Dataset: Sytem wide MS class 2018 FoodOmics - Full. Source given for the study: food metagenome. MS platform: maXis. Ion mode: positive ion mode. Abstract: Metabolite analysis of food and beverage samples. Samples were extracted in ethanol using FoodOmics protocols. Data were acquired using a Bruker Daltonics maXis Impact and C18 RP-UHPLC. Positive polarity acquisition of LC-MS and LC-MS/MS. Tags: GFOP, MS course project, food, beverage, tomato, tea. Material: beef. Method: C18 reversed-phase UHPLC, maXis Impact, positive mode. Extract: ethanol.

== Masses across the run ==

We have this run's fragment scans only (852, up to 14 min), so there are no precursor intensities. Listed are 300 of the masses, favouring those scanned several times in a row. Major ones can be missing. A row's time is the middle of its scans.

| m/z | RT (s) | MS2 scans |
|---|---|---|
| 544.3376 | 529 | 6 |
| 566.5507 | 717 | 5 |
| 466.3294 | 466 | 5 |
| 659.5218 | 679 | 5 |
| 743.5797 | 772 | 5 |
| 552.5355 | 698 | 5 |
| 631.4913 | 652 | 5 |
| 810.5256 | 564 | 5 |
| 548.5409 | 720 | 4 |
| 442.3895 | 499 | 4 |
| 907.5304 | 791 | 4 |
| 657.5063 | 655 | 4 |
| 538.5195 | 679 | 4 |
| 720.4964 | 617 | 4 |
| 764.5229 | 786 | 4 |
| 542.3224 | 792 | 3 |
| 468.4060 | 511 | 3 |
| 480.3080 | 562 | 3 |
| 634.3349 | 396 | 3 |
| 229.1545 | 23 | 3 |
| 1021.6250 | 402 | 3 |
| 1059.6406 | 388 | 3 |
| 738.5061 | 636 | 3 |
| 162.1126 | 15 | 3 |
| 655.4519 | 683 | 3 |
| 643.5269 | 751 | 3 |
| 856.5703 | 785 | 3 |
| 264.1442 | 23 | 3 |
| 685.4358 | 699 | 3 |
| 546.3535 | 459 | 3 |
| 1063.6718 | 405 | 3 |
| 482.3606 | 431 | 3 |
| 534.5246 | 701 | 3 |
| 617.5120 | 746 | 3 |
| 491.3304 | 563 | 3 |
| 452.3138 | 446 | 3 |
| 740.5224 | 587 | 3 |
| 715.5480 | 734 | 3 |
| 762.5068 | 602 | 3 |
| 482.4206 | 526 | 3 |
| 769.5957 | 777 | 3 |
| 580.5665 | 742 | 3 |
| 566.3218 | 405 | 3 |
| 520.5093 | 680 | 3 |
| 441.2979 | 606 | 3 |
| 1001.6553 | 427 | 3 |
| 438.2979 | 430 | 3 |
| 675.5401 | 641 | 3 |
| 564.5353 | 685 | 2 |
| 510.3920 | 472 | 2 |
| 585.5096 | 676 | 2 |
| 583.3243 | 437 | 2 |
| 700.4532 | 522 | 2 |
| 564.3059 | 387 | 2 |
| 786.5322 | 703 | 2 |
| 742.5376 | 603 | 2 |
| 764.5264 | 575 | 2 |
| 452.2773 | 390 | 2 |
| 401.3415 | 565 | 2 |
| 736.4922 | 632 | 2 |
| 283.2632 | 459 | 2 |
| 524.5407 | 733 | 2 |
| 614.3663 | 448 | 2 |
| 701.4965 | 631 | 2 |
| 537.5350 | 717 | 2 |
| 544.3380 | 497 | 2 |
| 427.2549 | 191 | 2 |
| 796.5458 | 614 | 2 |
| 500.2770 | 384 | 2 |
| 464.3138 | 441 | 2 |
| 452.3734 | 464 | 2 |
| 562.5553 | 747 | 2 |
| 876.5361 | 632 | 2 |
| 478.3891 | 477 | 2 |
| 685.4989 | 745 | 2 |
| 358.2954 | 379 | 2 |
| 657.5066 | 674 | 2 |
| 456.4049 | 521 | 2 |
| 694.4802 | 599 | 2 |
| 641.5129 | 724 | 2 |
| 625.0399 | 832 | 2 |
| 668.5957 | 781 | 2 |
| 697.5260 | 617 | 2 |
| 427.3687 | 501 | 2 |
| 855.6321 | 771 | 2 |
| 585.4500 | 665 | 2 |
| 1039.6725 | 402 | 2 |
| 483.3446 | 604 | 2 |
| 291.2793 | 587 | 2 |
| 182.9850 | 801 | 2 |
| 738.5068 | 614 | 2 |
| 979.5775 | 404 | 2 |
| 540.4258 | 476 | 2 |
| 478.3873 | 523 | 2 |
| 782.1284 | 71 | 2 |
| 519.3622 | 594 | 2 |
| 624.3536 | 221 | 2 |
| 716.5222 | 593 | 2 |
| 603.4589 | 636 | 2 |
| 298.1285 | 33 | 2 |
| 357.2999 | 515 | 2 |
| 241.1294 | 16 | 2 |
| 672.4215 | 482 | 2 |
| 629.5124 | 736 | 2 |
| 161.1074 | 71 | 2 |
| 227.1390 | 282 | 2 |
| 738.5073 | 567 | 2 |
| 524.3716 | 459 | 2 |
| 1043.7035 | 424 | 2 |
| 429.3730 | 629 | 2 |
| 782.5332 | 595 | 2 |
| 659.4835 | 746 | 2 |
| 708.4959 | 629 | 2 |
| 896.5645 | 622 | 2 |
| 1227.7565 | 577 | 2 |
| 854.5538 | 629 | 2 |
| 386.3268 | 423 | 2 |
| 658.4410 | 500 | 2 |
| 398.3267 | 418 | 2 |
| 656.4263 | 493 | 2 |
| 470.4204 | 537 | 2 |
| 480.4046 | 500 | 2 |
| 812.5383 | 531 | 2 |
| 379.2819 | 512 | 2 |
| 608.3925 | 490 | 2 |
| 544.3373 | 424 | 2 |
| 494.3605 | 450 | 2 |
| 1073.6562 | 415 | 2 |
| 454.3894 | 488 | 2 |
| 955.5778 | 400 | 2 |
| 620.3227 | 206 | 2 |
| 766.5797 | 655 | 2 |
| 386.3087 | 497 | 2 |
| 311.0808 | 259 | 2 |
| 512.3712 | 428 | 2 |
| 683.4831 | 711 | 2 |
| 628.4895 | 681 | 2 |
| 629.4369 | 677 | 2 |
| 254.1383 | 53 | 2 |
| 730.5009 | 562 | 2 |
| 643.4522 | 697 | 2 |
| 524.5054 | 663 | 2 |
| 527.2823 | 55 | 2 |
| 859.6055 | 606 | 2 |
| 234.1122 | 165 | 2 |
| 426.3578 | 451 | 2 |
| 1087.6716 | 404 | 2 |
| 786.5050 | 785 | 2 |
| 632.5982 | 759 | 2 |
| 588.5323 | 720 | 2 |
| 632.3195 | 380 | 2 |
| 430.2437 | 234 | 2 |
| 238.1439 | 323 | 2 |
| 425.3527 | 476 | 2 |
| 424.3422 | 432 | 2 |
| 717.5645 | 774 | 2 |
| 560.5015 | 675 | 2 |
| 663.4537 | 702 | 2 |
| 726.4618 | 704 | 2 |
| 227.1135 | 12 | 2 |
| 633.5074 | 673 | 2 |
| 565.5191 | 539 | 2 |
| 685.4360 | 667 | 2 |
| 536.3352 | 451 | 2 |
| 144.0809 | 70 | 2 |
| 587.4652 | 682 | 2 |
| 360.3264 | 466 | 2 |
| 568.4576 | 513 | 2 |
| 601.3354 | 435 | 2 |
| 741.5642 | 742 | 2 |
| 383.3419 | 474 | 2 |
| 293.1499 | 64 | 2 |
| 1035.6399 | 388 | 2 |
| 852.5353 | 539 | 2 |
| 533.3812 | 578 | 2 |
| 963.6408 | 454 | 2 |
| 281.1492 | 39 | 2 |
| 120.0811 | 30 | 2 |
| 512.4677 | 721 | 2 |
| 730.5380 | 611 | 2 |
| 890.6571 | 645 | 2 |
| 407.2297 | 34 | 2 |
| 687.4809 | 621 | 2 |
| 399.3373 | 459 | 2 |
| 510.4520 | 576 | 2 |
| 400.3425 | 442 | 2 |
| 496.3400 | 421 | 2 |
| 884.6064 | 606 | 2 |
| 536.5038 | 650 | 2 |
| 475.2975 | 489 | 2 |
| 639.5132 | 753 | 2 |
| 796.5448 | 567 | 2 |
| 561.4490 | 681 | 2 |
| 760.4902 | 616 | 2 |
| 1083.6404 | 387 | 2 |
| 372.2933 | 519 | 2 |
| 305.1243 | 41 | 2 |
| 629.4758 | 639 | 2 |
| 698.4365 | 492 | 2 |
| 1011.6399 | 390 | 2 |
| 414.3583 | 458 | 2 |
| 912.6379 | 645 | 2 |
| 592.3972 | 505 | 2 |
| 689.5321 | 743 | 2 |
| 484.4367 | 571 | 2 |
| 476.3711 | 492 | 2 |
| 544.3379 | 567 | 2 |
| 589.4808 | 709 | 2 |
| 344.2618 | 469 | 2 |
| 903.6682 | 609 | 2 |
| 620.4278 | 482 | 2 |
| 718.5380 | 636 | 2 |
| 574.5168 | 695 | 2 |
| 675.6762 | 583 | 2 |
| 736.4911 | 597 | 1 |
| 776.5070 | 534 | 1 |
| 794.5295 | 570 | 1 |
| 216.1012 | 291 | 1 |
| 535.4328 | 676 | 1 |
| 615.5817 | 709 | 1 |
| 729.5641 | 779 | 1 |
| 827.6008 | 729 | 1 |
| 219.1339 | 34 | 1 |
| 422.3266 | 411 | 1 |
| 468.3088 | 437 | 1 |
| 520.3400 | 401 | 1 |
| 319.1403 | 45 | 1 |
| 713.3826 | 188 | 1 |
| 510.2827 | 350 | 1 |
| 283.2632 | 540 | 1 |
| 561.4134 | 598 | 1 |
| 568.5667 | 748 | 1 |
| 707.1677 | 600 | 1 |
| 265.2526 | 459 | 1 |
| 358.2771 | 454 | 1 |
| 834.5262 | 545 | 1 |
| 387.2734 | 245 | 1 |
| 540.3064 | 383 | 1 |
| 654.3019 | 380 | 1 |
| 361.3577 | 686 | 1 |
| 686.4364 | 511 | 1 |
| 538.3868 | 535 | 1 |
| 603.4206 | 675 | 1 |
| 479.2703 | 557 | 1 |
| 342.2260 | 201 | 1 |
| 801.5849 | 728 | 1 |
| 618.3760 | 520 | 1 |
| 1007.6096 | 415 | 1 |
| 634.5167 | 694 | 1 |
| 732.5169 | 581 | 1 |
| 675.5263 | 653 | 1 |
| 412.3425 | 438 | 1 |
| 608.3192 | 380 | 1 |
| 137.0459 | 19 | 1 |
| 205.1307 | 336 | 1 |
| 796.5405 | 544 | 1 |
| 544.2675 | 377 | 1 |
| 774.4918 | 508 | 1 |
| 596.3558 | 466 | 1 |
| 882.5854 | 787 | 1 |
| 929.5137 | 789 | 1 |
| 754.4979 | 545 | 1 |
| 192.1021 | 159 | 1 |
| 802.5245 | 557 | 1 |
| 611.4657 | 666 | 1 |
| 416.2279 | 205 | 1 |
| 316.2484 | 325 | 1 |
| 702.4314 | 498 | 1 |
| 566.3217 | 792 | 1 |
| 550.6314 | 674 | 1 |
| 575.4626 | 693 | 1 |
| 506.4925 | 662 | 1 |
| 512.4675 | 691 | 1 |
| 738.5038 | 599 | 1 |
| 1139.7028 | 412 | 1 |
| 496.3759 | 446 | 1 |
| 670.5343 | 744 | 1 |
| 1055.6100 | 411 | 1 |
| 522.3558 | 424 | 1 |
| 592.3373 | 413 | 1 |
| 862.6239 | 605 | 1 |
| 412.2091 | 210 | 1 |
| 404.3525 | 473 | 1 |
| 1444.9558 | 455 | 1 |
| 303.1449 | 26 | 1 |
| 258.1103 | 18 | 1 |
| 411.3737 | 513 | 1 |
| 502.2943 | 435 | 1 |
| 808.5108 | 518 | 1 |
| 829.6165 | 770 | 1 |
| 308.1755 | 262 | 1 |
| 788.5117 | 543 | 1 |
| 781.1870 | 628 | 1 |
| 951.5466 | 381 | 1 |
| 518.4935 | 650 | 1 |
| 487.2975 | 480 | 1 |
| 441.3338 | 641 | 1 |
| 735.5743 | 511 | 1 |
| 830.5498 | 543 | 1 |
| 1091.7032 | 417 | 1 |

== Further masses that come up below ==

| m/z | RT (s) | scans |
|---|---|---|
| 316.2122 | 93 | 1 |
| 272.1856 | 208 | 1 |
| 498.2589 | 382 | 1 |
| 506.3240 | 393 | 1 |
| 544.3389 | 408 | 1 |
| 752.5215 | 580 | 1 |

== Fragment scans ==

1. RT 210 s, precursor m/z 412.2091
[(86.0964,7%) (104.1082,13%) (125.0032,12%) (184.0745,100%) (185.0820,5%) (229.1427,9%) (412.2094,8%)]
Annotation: A weak lead: LPC 9:1;O, C17H34NO8P, [M+H]+. Confidence 0.51.
Peaks:
86.0964 = C5H12N+
104.1082 = C5H14NO+
185.0820 = C9H13O4+
412.2094 = precursor

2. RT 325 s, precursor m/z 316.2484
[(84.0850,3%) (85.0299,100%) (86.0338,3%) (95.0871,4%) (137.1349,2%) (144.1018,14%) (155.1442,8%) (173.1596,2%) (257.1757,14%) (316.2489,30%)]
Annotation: Lipid: CAR 10:0 (C17H33NO4, [M+H]+).
Peaks:
144.1018 = C7H14NO2+
155.1442 = C10H19O+
257.1757 = C14H25O4+ (C3H9N lost)
316.2489 = precursor

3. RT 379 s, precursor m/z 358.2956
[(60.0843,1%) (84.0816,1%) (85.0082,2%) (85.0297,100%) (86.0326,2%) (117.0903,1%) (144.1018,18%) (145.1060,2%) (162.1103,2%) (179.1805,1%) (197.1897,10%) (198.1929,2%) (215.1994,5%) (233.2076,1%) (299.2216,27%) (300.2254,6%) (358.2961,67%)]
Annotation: Lipid: CAR 13:0 (C20H39NO4, [M+H]+).
Peaks:
144.1018 = C7H14NO2+
197.1897 = C13H25O+
358.2961 = precursor

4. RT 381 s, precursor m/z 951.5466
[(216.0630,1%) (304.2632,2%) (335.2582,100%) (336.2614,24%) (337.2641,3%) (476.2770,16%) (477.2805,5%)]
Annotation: A weak lead: LPE 18:3, C23H42NO7P, [2M+H]+. Another ion of the same compound would help confirm this. Confidence 0.56.
Peaks:
335.2582 = C21H35O3+

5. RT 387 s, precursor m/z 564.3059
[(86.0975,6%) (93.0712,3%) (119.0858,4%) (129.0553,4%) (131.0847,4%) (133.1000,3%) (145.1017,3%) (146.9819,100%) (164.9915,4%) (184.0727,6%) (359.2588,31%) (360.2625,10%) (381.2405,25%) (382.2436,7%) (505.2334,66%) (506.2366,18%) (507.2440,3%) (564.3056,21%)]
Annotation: Probably LPC 20:5, C28H48NO7P, as [M+Na]+. Confidence 0.84.
Peaks:
86.0975 = C5H12N+
129.0553 = C6H9O3+
146.9819 = C2H5NaO4P+
359.2588 = C23H35O3+
505.2334 = C25H39NaO7P+ (C3H9N lost)
564.3056 = precursor

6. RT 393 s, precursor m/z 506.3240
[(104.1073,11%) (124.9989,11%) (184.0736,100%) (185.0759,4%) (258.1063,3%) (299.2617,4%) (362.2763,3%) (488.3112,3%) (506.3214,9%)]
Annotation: lysophosphatidylcholine; LPC 17:2; C25H48NO7P; [M+H]+.
Peaks:
104.1073 = C5H14NO+
506.3214 = precursor

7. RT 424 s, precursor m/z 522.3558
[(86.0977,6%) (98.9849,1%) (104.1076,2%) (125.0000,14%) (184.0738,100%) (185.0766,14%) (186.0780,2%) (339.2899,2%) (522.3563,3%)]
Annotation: C26H52NO7P, seen as [M+H]+: LPC 18:1. (lysophosphatidylcholine).
Peaks:
86.0977 = C5H12N+
104.1076 = C5H14NO+
125.0000 = C2H6O4P+
522.3563 = precursor

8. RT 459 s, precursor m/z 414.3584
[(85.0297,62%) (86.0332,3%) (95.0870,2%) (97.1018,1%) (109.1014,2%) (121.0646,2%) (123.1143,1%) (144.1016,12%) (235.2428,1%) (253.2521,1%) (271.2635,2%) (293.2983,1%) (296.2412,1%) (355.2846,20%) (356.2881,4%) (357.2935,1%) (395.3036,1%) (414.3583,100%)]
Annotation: CAR 17:0, C24H47NO4, [M+H]+; acylcarnitine by its class-specific fragments. The spectrum gives chain length, not branching or attachment site.
Peaks:
144.1016 = C7H14NO2+
355.2846 = C21H39O4+ (C3H9N lost)
414.3583 = precursor

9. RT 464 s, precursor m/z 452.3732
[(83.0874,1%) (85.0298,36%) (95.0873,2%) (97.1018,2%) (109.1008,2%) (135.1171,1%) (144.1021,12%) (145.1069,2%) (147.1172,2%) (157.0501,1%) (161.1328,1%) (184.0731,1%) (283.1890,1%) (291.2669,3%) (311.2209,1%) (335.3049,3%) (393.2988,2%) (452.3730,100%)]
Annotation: Lipid: CAR 20:2 (C27H49NO4, [M+H]+). Double-bond position and branching are not determined.
Peaks:
97.1018 = C7H13+
109.1008 = C8H13+
144.1021 = C7H14NO2+
147.1172 = C11H15+
452.3730 = precursor

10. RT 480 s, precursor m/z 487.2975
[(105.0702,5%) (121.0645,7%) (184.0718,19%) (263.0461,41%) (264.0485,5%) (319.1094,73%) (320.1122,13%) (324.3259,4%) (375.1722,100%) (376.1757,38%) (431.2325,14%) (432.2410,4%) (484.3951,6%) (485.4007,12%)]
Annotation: Tentatively CC(C)(C)c1cc2c(c(C(C)(C)C)c1)OP(=O)(O)Oc1c(cc(C(C)(C)C)cc1C(C)(C)C)C2 (C29H43O4P, [M+H]+). This scan alone may not settle the call. Confidence 0.53.
Peaks:
105.0702 = C8H9+
121.0645 = C8H9O+
319.1094 = C17H20O4P+
375.1722 = C21H28O4P+
Candidates for C29H43O4P [M+H]+, with the chance of each:
0.53 CC(C)(C)c1cc2c(c(C(C)(C)C)c1)OP(=O)(O)Oc1c(cc(C(C)(C)C)cc1C(C)(C)C)C2
0.47 none of these

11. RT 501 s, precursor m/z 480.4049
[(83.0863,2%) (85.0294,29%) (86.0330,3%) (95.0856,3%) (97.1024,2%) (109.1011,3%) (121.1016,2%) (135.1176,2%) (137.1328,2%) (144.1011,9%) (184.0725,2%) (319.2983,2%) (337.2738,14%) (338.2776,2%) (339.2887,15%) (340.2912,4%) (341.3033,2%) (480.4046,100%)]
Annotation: Probably CAR 22:2, C29H54NO4, as [M]+. Confidence 0.84.
Peaks:
83.0863 = C6H11+
85.0294 = C4H5O2+
95.0856 = C7H11+
97.1024 = C7H13+
109.1011 = C8H13+
121.1016 = C9H13+
135.1176 = C10H15+
137.1328 = C10H17+
337.2738 = C21H37O3+
480.4046 = precursor

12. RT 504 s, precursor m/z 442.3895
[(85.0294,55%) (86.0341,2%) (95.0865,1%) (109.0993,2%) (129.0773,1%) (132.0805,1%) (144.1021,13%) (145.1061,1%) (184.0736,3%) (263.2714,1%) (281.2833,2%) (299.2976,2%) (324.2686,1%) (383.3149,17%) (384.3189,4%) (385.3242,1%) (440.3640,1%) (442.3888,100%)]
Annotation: Level 3: CAR 19:0 | C26H51NO4 | [M+H]+. The spectrum gives chain length, not branching or attachment site.
Peaks:
85.0294 = C4H5O2+
144.1021 = C7H14NO2+
442.3888 = precursor

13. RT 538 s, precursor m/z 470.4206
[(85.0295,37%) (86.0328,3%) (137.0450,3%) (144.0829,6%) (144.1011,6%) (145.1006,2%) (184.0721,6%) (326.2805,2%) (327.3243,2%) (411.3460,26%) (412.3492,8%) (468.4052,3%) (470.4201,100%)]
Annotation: CAR 21:0, C28H55NO4, [M+H]+; acylcarnitine by its class-specific fragments.
Peaks:
85.0295 = C4H5O2+
470.4201 = precursor

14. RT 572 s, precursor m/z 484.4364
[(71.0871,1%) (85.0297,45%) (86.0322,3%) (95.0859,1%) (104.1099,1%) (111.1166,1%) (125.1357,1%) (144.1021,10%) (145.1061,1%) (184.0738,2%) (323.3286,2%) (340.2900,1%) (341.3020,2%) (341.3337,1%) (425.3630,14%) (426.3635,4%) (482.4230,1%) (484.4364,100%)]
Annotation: Fragments are those of a acylcarnitine. Mass fits CAR 22:0, C29H57NO4, as [M+H]+. The spectrum gives chain length, not branching or attachment site.
Peaks:
85.0297 = C4H5O2+
144.1021 = C7H14NO2+
425.3630 = C26H49O4+ (C3H9N lost)
484.4364 = precursor

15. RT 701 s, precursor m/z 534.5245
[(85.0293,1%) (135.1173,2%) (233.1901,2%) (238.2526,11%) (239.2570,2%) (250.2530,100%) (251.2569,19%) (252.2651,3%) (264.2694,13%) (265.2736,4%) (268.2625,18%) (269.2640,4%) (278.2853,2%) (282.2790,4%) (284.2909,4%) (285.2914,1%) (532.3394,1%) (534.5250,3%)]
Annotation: A weak lead: Cer 35:1;O2, C35H69NO3, [M+H-H2O]+. Another ion of the same compound would help confirm this. Confidence 0.58.
Peaks:
250.2530 = C17H32N+
264.2694 = C18H34N+
534.5250 = precursor

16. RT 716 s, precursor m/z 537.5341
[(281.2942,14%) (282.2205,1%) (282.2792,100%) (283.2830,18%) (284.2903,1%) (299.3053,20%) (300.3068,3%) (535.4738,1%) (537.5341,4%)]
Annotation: [M+H]+ of C34H68N2O2; a weak lead is N-[2-(hexadecanoylamino)ethyl]hexadecanamide, CCCCCCCCCCCCCCCC(=O)NCCNC(=O)CCCCCCCCCCCCCCC or something close to it. Confidence 0.68. Likely class: Fatty Acyls.
Peaks:
282.2792 = C18H36NO+
537.5341 = precursor

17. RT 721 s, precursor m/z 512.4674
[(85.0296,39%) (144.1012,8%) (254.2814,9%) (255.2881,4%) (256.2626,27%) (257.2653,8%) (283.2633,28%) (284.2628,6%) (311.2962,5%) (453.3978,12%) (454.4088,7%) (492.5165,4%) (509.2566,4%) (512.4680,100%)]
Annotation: CAR 24:0, C31H61NO4, [M+H]+; acylcarnitine by its class-specific fragments. Branching and the place of the chain on the backbone are not determined.
Peaks:
85.0296 = C4H5O2+
283.2633 = C18H35O2+
311.2962 = C20H39O2+
512.4680 = precursor

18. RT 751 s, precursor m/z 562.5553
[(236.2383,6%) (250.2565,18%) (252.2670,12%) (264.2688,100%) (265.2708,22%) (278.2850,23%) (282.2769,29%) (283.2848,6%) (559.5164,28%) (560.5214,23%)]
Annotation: [M+H-H2O]+ of Cer 18:1;O2/19:0, C37H73NO3 (rule-based lipid annotation).
Peaks:
236.2383 = C16H30N+
264.2688 = C18H34N+
278.2850 = C19H36N+

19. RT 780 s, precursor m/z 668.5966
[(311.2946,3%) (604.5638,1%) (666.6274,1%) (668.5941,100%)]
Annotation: Probably Cer 42:3;O2, C42H79NO3, as [M+Na]+. Another ion of the same compound would help confirm this. Confidence 0.87.
Peaks:
311.2946 = C20H39O2+
668.5941 = precursor

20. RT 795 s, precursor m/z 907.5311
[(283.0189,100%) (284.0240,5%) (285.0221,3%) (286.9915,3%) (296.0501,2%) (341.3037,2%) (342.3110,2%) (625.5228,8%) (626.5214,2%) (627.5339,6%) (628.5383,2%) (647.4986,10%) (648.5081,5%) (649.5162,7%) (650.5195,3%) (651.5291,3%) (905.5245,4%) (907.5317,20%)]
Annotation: Lipid PI 38:5 (C47H81O13P, [M+Na]+); chains and positions are not fixed. Confidence 0.91.
Peaks:
283.0189 = C6H13NaO9P+
625.5228 = C41H69O4+
627.5339 = C39H72NaO4+

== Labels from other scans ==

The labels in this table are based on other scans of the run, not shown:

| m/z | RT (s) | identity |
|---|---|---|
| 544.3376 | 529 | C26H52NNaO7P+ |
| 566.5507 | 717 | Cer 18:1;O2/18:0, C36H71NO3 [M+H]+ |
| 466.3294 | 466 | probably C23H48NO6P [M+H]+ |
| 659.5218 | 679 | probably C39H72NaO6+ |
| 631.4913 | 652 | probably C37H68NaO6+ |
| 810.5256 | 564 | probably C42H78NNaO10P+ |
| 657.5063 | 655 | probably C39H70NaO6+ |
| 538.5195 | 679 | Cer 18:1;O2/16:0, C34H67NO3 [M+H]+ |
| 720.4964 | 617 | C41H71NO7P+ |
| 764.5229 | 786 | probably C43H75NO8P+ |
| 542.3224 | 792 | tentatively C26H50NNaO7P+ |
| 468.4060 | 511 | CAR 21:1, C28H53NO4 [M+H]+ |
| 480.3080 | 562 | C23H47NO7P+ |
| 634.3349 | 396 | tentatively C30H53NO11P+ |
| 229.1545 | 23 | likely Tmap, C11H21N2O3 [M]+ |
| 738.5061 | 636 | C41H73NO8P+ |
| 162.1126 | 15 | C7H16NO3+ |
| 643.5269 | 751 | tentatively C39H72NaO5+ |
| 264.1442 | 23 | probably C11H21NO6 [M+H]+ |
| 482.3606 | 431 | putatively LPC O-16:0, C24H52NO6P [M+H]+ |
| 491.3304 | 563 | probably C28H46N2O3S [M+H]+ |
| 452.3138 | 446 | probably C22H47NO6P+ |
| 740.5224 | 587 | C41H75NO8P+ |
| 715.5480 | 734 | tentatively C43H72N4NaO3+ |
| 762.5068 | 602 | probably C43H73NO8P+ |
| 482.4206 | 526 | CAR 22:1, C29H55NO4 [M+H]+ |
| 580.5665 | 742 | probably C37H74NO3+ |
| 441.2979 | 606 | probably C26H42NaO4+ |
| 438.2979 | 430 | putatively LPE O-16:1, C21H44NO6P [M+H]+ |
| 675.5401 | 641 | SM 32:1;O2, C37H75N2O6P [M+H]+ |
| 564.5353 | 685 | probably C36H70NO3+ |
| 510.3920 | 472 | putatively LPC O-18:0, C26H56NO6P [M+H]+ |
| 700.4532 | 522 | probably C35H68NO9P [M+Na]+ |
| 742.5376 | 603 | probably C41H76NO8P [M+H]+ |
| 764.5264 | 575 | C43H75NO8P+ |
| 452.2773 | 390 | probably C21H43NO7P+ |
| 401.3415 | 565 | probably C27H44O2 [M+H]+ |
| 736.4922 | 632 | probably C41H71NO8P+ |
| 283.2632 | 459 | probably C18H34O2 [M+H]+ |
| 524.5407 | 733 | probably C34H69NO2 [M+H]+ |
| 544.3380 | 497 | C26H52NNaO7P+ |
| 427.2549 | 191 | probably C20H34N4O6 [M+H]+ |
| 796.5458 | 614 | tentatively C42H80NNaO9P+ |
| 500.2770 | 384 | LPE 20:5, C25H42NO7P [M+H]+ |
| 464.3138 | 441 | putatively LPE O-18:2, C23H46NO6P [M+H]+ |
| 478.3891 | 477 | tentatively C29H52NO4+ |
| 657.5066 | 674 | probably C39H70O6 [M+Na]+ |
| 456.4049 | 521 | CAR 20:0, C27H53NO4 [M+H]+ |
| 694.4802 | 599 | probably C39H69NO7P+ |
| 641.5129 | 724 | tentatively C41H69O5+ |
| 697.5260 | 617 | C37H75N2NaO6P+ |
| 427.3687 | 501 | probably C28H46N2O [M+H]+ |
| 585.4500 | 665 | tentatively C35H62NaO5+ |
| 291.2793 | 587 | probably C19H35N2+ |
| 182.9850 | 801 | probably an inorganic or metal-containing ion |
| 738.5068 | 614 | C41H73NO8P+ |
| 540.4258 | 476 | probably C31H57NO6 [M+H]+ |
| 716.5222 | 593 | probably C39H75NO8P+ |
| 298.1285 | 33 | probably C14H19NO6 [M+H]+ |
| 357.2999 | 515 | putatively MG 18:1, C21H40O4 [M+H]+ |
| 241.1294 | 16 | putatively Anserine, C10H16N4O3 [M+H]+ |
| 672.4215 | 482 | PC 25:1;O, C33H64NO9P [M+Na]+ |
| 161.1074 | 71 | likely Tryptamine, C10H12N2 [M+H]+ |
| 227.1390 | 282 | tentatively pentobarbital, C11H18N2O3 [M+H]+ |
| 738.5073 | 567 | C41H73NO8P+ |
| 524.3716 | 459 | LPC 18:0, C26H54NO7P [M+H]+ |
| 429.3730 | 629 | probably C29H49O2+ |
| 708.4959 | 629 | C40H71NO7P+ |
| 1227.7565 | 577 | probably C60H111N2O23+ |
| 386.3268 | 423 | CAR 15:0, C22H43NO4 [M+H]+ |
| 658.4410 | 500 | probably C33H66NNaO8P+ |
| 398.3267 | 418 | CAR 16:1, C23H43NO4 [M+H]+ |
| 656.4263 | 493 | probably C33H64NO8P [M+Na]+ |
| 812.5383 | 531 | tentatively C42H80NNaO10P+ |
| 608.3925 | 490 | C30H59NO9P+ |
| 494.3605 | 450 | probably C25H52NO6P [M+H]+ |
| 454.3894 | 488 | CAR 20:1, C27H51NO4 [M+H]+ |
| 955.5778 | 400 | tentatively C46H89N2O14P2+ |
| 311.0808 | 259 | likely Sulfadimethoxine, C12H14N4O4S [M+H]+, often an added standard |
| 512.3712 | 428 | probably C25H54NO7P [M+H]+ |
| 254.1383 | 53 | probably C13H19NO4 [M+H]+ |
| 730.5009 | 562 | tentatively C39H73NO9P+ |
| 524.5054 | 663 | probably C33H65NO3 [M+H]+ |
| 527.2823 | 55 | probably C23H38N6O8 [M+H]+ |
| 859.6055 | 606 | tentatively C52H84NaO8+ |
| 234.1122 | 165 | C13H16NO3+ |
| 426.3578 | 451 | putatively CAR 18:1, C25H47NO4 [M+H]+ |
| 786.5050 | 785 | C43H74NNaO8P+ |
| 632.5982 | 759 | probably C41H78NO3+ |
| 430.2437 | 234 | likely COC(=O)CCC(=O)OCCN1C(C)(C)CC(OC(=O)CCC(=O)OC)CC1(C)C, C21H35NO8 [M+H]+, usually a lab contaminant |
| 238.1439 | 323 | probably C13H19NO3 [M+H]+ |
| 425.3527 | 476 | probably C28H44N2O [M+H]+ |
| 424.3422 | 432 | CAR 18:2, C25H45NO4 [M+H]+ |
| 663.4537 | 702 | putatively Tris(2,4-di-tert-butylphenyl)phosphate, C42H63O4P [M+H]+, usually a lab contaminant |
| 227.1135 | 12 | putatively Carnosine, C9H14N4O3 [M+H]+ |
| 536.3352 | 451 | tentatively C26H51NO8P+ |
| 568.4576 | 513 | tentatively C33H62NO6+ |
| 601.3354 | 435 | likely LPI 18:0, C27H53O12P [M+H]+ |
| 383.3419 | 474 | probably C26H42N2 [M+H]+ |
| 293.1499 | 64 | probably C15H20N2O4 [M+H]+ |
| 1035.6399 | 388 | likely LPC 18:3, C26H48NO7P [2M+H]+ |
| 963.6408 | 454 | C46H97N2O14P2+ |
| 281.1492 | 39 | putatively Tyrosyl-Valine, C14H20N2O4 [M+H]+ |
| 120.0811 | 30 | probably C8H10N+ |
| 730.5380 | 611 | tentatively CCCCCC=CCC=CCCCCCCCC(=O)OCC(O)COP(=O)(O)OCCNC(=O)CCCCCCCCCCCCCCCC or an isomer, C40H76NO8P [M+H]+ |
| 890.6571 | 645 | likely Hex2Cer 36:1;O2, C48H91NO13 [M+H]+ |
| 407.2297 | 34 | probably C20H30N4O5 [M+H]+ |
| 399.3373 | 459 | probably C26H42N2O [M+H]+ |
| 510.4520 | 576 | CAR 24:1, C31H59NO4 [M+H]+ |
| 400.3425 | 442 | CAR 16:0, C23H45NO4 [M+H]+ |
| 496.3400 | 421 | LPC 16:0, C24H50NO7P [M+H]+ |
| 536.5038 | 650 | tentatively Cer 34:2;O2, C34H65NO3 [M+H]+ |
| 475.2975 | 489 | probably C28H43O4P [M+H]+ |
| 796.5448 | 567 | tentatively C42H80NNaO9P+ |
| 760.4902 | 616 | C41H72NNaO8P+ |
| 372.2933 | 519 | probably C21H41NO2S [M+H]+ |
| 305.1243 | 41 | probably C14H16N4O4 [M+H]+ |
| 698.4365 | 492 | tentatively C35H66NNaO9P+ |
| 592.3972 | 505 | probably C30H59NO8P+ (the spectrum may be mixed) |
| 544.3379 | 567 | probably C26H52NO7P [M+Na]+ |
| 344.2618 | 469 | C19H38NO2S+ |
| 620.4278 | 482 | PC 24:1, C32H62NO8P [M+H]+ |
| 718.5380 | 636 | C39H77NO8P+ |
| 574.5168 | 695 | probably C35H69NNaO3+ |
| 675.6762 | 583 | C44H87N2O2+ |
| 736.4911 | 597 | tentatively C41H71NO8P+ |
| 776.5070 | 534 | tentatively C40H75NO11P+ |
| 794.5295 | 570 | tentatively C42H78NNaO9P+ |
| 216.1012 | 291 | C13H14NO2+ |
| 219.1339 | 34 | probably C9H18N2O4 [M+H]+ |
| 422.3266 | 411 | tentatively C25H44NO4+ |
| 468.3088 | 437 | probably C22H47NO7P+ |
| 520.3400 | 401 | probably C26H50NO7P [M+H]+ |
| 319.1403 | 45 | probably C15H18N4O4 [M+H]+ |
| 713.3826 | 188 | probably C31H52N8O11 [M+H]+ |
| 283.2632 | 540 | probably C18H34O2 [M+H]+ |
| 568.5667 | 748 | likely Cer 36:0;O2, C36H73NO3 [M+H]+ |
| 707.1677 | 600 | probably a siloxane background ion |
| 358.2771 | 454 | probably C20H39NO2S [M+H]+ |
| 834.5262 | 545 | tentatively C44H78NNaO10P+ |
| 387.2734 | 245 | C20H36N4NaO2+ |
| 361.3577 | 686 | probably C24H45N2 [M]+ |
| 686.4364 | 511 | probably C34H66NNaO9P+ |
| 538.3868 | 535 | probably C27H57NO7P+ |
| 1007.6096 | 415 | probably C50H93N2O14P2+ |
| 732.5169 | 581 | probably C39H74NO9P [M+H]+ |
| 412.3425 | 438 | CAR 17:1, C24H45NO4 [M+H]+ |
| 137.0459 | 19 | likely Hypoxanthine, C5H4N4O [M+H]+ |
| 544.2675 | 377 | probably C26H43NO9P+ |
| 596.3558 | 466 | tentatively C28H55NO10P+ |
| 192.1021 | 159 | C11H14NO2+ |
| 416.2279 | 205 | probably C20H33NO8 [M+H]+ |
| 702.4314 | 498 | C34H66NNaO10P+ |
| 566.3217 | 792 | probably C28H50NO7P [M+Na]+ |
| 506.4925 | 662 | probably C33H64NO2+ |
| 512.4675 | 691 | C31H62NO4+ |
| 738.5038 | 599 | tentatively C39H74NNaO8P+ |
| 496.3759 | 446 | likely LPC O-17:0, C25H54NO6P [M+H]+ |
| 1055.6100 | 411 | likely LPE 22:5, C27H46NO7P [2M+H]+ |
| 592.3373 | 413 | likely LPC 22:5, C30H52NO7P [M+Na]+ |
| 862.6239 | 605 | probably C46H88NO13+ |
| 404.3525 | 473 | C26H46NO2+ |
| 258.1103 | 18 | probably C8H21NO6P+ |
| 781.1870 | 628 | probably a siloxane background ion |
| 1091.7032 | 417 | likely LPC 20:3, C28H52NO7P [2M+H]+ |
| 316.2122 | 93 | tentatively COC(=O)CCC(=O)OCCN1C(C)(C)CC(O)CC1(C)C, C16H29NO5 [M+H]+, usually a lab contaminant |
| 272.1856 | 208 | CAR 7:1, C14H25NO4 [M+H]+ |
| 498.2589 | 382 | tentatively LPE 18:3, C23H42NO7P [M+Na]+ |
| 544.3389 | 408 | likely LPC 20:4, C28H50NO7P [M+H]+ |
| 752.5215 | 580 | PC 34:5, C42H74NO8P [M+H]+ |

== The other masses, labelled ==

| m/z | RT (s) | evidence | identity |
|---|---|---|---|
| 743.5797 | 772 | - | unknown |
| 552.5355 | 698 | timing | probably [M+H]+ of the molecule that gives 534.5246 (tentatively Cer 35:1;O2) |
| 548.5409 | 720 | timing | probably [M+H-H2O]+ of the molecule that gives 566.5507 (Cer 18:1;O2/18:0) |
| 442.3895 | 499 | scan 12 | CAR 19:0, C26H51NO4 [M+H]+ |
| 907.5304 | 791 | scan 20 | PI 38:5, C47H81O13P [M+Na]+ |
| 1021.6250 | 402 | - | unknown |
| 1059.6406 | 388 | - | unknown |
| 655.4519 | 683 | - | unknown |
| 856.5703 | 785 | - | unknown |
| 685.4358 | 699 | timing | probably [M+Na]+ of the molecule that gives 663.4537 (putatively Tris(2,4-di-tert-butylphenyl)phosphate), usually a lab contaminant |
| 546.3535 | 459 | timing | probably [M+Na]+ of the molecule that gives 524.3716 (LPC 18:0) |
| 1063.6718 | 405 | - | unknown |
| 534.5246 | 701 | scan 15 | tentatively Cer 35:1;O2, C35H69NO3 [M+H-H2O]+ |
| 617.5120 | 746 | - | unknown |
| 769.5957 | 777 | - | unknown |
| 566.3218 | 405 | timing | probably [M+Na]+ of the molecule that gives 544.3389 (likely LPC 20:4) |
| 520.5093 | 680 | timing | probably [M+H-H2O]+ of the molecule that gives 538.5195 (Cer 18:1;O2/16:0) |
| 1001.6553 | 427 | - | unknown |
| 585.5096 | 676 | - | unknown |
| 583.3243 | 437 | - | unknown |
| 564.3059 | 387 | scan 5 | likely LPC 20:5, C28H48NO7P [M+Na]+ |
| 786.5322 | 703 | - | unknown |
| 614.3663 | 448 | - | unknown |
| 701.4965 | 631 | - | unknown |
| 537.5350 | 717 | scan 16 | tentatively N-[2-(hexadecanoylamino)ethyl]hexadecanamide or an isomer, C34H68N2O2 [M+H]+, usually a lab contaminant |
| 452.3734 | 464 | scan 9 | CAR 20:2, C27H49NO4 [M+H]+ |
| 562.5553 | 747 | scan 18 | Cer 18:1;O2/19:0, C37H73NO3 [M+H-H2O]+ |
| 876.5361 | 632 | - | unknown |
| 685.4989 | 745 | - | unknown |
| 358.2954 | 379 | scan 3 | CAR 13:0, C20H39NO4 [M+H]+ |
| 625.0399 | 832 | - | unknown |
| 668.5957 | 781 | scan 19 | likely Cer 42:3;O2, C42H79NO3 [M+Na]+ |
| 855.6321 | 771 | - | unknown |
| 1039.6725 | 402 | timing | probably [2M+H]+ of the molecule that gives 520.3400 (C26H50NO7P) |
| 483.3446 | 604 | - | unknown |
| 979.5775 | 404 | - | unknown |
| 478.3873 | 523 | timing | probably [M+Na]+ of the molecule that gives 456.4049 (CAR 20:0) |
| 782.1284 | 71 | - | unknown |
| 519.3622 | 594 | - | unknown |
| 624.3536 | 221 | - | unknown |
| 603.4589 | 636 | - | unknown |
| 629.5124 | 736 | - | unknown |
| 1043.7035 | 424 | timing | probably [2M+H]+ of the molecule that gives 522.3558 (putatively LPC 18:1) |
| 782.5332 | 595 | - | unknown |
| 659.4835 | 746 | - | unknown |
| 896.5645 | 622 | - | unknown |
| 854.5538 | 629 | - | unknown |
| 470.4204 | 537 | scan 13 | CAR 21:0, C28H55NO4 [M+H]+ |
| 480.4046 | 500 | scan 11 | likely CAR 22:2, C29H54NO4 [M]+ |
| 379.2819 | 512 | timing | probably [M+Na]+ of the molecule that gives 357.2999 (putatively MG 18:1) |
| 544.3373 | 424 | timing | probably [M+Na]+ of the molecule that gives 522.3558 (putatively LPC 18:1) |
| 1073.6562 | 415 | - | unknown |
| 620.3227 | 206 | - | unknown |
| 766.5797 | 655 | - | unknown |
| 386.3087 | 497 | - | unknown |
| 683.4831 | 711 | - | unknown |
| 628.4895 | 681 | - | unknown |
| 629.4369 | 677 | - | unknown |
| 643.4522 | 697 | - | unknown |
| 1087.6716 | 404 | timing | probably [2M+H]+ of the molecule that gives 544.3389 (likely LPC 20:4) |
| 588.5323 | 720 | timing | probably [M+Na]+ of the molecule that gives 566.5507 (Cer 18:1;O2/18:0) |
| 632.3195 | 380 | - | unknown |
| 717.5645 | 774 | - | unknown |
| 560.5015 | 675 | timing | probably [M+Na]+ of the molecule that gives 538.5195 (Cer 18:1;O2/16:0) |
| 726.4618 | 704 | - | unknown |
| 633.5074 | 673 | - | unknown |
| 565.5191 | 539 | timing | probably [2M+H]+ of the molecule that gives 283.2632 (C18H34O2) |
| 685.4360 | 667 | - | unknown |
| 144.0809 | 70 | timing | probably [M+H-NH3]+ of the molecule that gives 161.1074 (likely Tryptamine) |
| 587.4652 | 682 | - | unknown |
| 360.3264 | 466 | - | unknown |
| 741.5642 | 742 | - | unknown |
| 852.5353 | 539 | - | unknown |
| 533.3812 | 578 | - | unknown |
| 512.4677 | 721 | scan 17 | CAR 24:0, C31H61NO4 [M+H]+ |
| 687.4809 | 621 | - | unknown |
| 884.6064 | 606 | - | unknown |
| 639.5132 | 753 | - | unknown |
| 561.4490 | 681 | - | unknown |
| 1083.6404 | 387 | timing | probably [2M+H]+ of the molecule that gives 564.3059 (likely LPC 20:5) |
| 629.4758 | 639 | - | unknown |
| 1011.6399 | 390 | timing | probably [2M+H]+ of the molecule that gives 506.3240 (LPC 17:2) |
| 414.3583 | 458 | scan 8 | CAR 17:0, C24H47NO4 [M+H]+ |
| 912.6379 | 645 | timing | probably [M+Na]+ of the molecule that gives 890.6571 (likely Hex2Cer 36:1;O2) |
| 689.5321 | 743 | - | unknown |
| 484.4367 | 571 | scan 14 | CAR 22:0, C29H57NO4 [M+H]+ |
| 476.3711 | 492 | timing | probably [M+Na]+ of the molecule that gives 454.3894 (CAR 20:1) |
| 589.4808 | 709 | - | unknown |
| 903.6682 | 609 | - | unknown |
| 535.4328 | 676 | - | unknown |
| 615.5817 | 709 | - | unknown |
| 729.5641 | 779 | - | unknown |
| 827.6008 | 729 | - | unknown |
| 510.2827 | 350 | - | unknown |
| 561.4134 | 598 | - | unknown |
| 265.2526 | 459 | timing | probably [M+H-H2O]+ of the molecule that gives 283.2632 (C18H34O2) |
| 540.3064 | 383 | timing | probably [M+Na]+ of the molecule that gives 1035.6399 (likely LPC 18:3) |
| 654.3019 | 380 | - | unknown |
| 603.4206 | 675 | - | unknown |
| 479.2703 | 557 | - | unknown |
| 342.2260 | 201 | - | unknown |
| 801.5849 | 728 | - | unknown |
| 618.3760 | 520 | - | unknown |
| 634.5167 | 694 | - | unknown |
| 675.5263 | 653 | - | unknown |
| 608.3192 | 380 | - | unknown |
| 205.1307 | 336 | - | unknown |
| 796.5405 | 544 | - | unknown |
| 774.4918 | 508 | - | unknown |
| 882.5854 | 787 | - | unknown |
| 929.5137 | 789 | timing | probably [M+2Na-H]+ of the molecule that gives 907.5304 (PI 38:5) |
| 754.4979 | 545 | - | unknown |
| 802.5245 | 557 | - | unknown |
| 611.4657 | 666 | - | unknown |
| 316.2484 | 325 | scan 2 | CAR 10:0, C17H33NO4 [M+H]+ |
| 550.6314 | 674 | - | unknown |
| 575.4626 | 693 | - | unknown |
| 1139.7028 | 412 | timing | probably [2M+H]+ of the molecule that gives 592.3373 (likely LPC 22:5) |
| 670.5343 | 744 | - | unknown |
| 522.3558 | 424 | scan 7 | putatively LPC 18:1, C26H52NO7P [M+H]+ |
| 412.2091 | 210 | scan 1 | tentatively LPC 9:1;O, C17H34NO8P [M+H]+ |
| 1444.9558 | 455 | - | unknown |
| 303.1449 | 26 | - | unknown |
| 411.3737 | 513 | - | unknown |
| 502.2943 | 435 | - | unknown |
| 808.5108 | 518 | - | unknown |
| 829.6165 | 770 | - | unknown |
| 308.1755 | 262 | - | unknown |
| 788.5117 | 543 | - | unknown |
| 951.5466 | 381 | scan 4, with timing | probably [2M+H]+ of the molecule that gives 498.2589 (tentatively LPE 18:3) |
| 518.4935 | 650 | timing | probably [M+H-H2O]+ of the molecule that gives 536.5038 (tentatively Cer 34:2;O2) |
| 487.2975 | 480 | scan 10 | tentatively CC(C)(C)c1cc2c(c(C(C)(C)C)c1)OP(=O)(O)Oc1c(cc(C(C)(C)C)cc1C(C)(C)C)C2, C29H43O4P [M+H]+, usually a lab contaminant |
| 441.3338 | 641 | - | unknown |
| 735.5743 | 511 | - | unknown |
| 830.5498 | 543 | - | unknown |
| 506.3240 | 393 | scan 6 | LPC 17:2, C25H48NO7P [M+H]+ |

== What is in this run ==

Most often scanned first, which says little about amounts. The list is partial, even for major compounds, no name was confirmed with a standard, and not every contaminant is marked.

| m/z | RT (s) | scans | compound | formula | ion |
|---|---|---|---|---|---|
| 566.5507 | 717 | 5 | Cer 18:1;O2/18:0 | C36H71NO3 | [M+H]+ |
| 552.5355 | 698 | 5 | tentatively Cer 35:1;O2 | C35H69NO3 | probably [M+H]+ |
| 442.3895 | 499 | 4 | CAR 19:0 | C26H51NO4 | [M+H]+ |
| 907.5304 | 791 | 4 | PI 38:5 | C47H81O13P | [M+Na]+ |
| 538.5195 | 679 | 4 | Cer 18:1;O2/16:0 | C34H67NO3 | [M+H]+ |
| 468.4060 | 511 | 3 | CAR 21:1 | C28H53NO4 | [M+H]+ |
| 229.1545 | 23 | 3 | likely Tmap | C11H21N2O3 | [M]+ |
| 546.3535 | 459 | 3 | LPC 18:0 | C26H54NO7P | probably [M+Na]+ |
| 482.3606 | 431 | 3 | putatively LPC O-16:0 | C24H52NO6P | [M+H]+ |
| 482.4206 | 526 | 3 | CAR 22:1 | C29H55NO4 | [M+H]+ |
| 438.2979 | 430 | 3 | putatively LPE O-16:1 | C21H44NO6P | [M+H]+ |
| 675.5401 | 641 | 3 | SM 32:1;O2 | C37H75N2O6P | [M+H]+ |
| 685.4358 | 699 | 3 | putatively Tris(2,4-di-tert-butylphenyl)phosphate, usually a lab contaminant | C42H63O4P | probably [M+Na]+ |
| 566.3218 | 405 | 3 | likely LPC 20:4 | C28H50NO7P | probably [M+Na]+ |
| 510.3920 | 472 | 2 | putatively LPC O-18:0 | C26H56NO6P | [M+H]+ |
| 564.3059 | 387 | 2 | likely LPC 20:5 | C28H48NO7P | [M+Na]+ |
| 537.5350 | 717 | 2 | tentatively N-[2-(hexadecanoylamino)ethyl]hexadecanamide or an isomer, usually a lab contaminant | C34H68N2O2 | [M+H]+ |
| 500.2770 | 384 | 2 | LPE 20:5 | C25H42NO7P | [M+H]+ |
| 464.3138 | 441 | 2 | putatively LPE O-18:2 | C23H46NO6P | [M+H]+ |
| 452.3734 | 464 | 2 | CAR 20:2 | C27H49NO4 | [M+H]+ |
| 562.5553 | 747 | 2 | Cer 18:1;O2/19:0 | C37H73NO3 | [M+H-H2O]+ |
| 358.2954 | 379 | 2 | CAR 13:0 | C20H39NO4 | [M+H]+ |
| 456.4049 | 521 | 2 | CAR 20:0 | C27H53NO4 | [M+H]+ |
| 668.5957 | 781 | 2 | likely Cer 42:3;O2 | C42H79NO3 | [M+Na]+ |
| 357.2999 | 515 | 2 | putatively MG 18:1 | C21H40O4 | [M+H]+ |
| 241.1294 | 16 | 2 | putatively Anserine | C10H16N4O3 | [M+H]+ |
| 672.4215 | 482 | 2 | PC 25:1;O | C33H64NO9P | [M+Na]+ |
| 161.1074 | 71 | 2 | likely Tryptamine | C10H12N2 | [M+H]+ |
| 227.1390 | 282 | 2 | tentatively pentobarbital | C11H18N2O3 | [M+H]+ |
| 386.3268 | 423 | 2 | CAR 15:0 | C22H43NO4 | [M+H]+ |
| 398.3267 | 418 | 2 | CAR 16:1 | C23H43NO4 | [M+H]+ |
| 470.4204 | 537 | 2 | CAR 21:0 | C28H55NO4 | [M+H]+ |
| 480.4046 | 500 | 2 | likely CAR 22:2 | C29H54NO4 | [M]+ |
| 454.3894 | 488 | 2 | CAR 20:1 | C27H51NO4 | [M+H]+ |
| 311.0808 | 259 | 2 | likely Sulfadimethoxine, often an added standard | C12H14N4O4S | [M+H]+ |
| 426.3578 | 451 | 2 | putatively CAR 18:1 | C25H47NO4 | [M+H]+ |
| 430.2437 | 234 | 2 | likely COC(=O)CCC(=O)OCCN1C(C)(C)CC(OC(=O)CCC(=O)OC)CC1(C)C, usually a lab contaminant | C21H35NO8 | [M+H]+ |
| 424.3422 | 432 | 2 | CAR 18:2 | C25H45NO4 | [M+H]+ |
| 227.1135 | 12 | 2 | putatively Carnosine | C9H14N4O3 | [M+H]+ |
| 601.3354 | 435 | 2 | likely LPI 18:0 | C27H53O12P | [M+H]+ |
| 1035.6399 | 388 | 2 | likely LPC 18:3 | C26H48NO7P | [2M+H]+ |
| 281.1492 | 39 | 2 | putatively Tyrosyl-Valine | C14H20N2O4 | [M+H]+ |
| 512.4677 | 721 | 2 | CAR 24:0 | C31H61NO4 | [M+H]+ |
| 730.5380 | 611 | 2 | tentatively CCCCCC=CCC=CCCCCCCCC(=O)OCC(O)COP(=O)(O)OCCNC(=O)CCCCCCCCCCCCCCCC or an isomer | C40H76NO8P | [M+H]+ |
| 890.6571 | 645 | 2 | likely Hex2Cer 36:1;O2 | C48H91NO13 | [M+H]+ |
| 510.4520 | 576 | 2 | CAR 24:1 | C31H59NO4 | [M+H]+ |
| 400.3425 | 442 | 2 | CAR 16:0 | C23H45NO4 | [M+H]+ |
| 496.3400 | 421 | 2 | LPC 16:0 | C24H50NO7P | [M+H]+ |
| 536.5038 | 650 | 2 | tentatively Cer 34:2;O2 | C34H65NO3 | [M+H]+ |
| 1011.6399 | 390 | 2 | LPC 17:2 | C25H48NO7P | probably [2M+H]+ |
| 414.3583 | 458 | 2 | CAR 17:0 | C24H47NO4 | [M+H]+ |
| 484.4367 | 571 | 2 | CAR 22:0 | C29H57NO4 | [M+H]+ |
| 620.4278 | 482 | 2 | PC 24:1 | C32H62NO8P | [M+H]+ |
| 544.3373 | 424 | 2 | putatively LPC 18:1 | C26H52NO7P | probably [M+Na]+ |
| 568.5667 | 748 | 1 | likely Cer 36:0;O2 | C36H73NO3 | [M+H]+ |
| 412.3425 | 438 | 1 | CAR 17:1 | C24H45NO4 | [M+H]+ |
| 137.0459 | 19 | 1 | likely Hypoxanthine | C5H4N4O | [M+H]+ |
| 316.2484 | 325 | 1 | CAR 10:0 | C17H33NO4 | [M+H]+ |
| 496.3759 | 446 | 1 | likely LPC O-17:0 | C25H54NO6P | [M+H]+ |
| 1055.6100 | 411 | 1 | likely LPE 22:5 | C27H46NO7P | [2M+H]+ |
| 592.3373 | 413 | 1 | likely LPC 22:5 | C30H52NO7P | [M+Na]+ |
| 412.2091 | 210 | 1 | tentatively LPC 9:1;O | C17H34NO8P | [M+H]+ |
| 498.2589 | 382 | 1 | tentatively LPE 18:3 | C23H42NO7P | [M+Na]+ |
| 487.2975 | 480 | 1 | tentatively CC(C)(C)c1cc2c(c(C(C)(C)C)c1)OP(=O)(O)Oc1c(cc(C(C)(C)C)cc1C(C)(C)C)C2, usually a lab contaminant | C29H43O4P | [M+H]+ |
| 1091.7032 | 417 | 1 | likely LPC 20:3 | C28H52NO7P | [2M+H]+ |
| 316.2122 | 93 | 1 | tentatively COC(=O)CCC(=O)OCCN1C(C)(C)CC(O)CC1(C)C, usually a lab contaminant | C16H29NO5 | [M+H]+ |
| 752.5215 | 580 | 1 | PC 34:5 | C42H74NO8P | [M+H]+ |
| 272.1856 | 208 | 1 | CAR 7:1 | C14H25NO4 | [M+H]+ |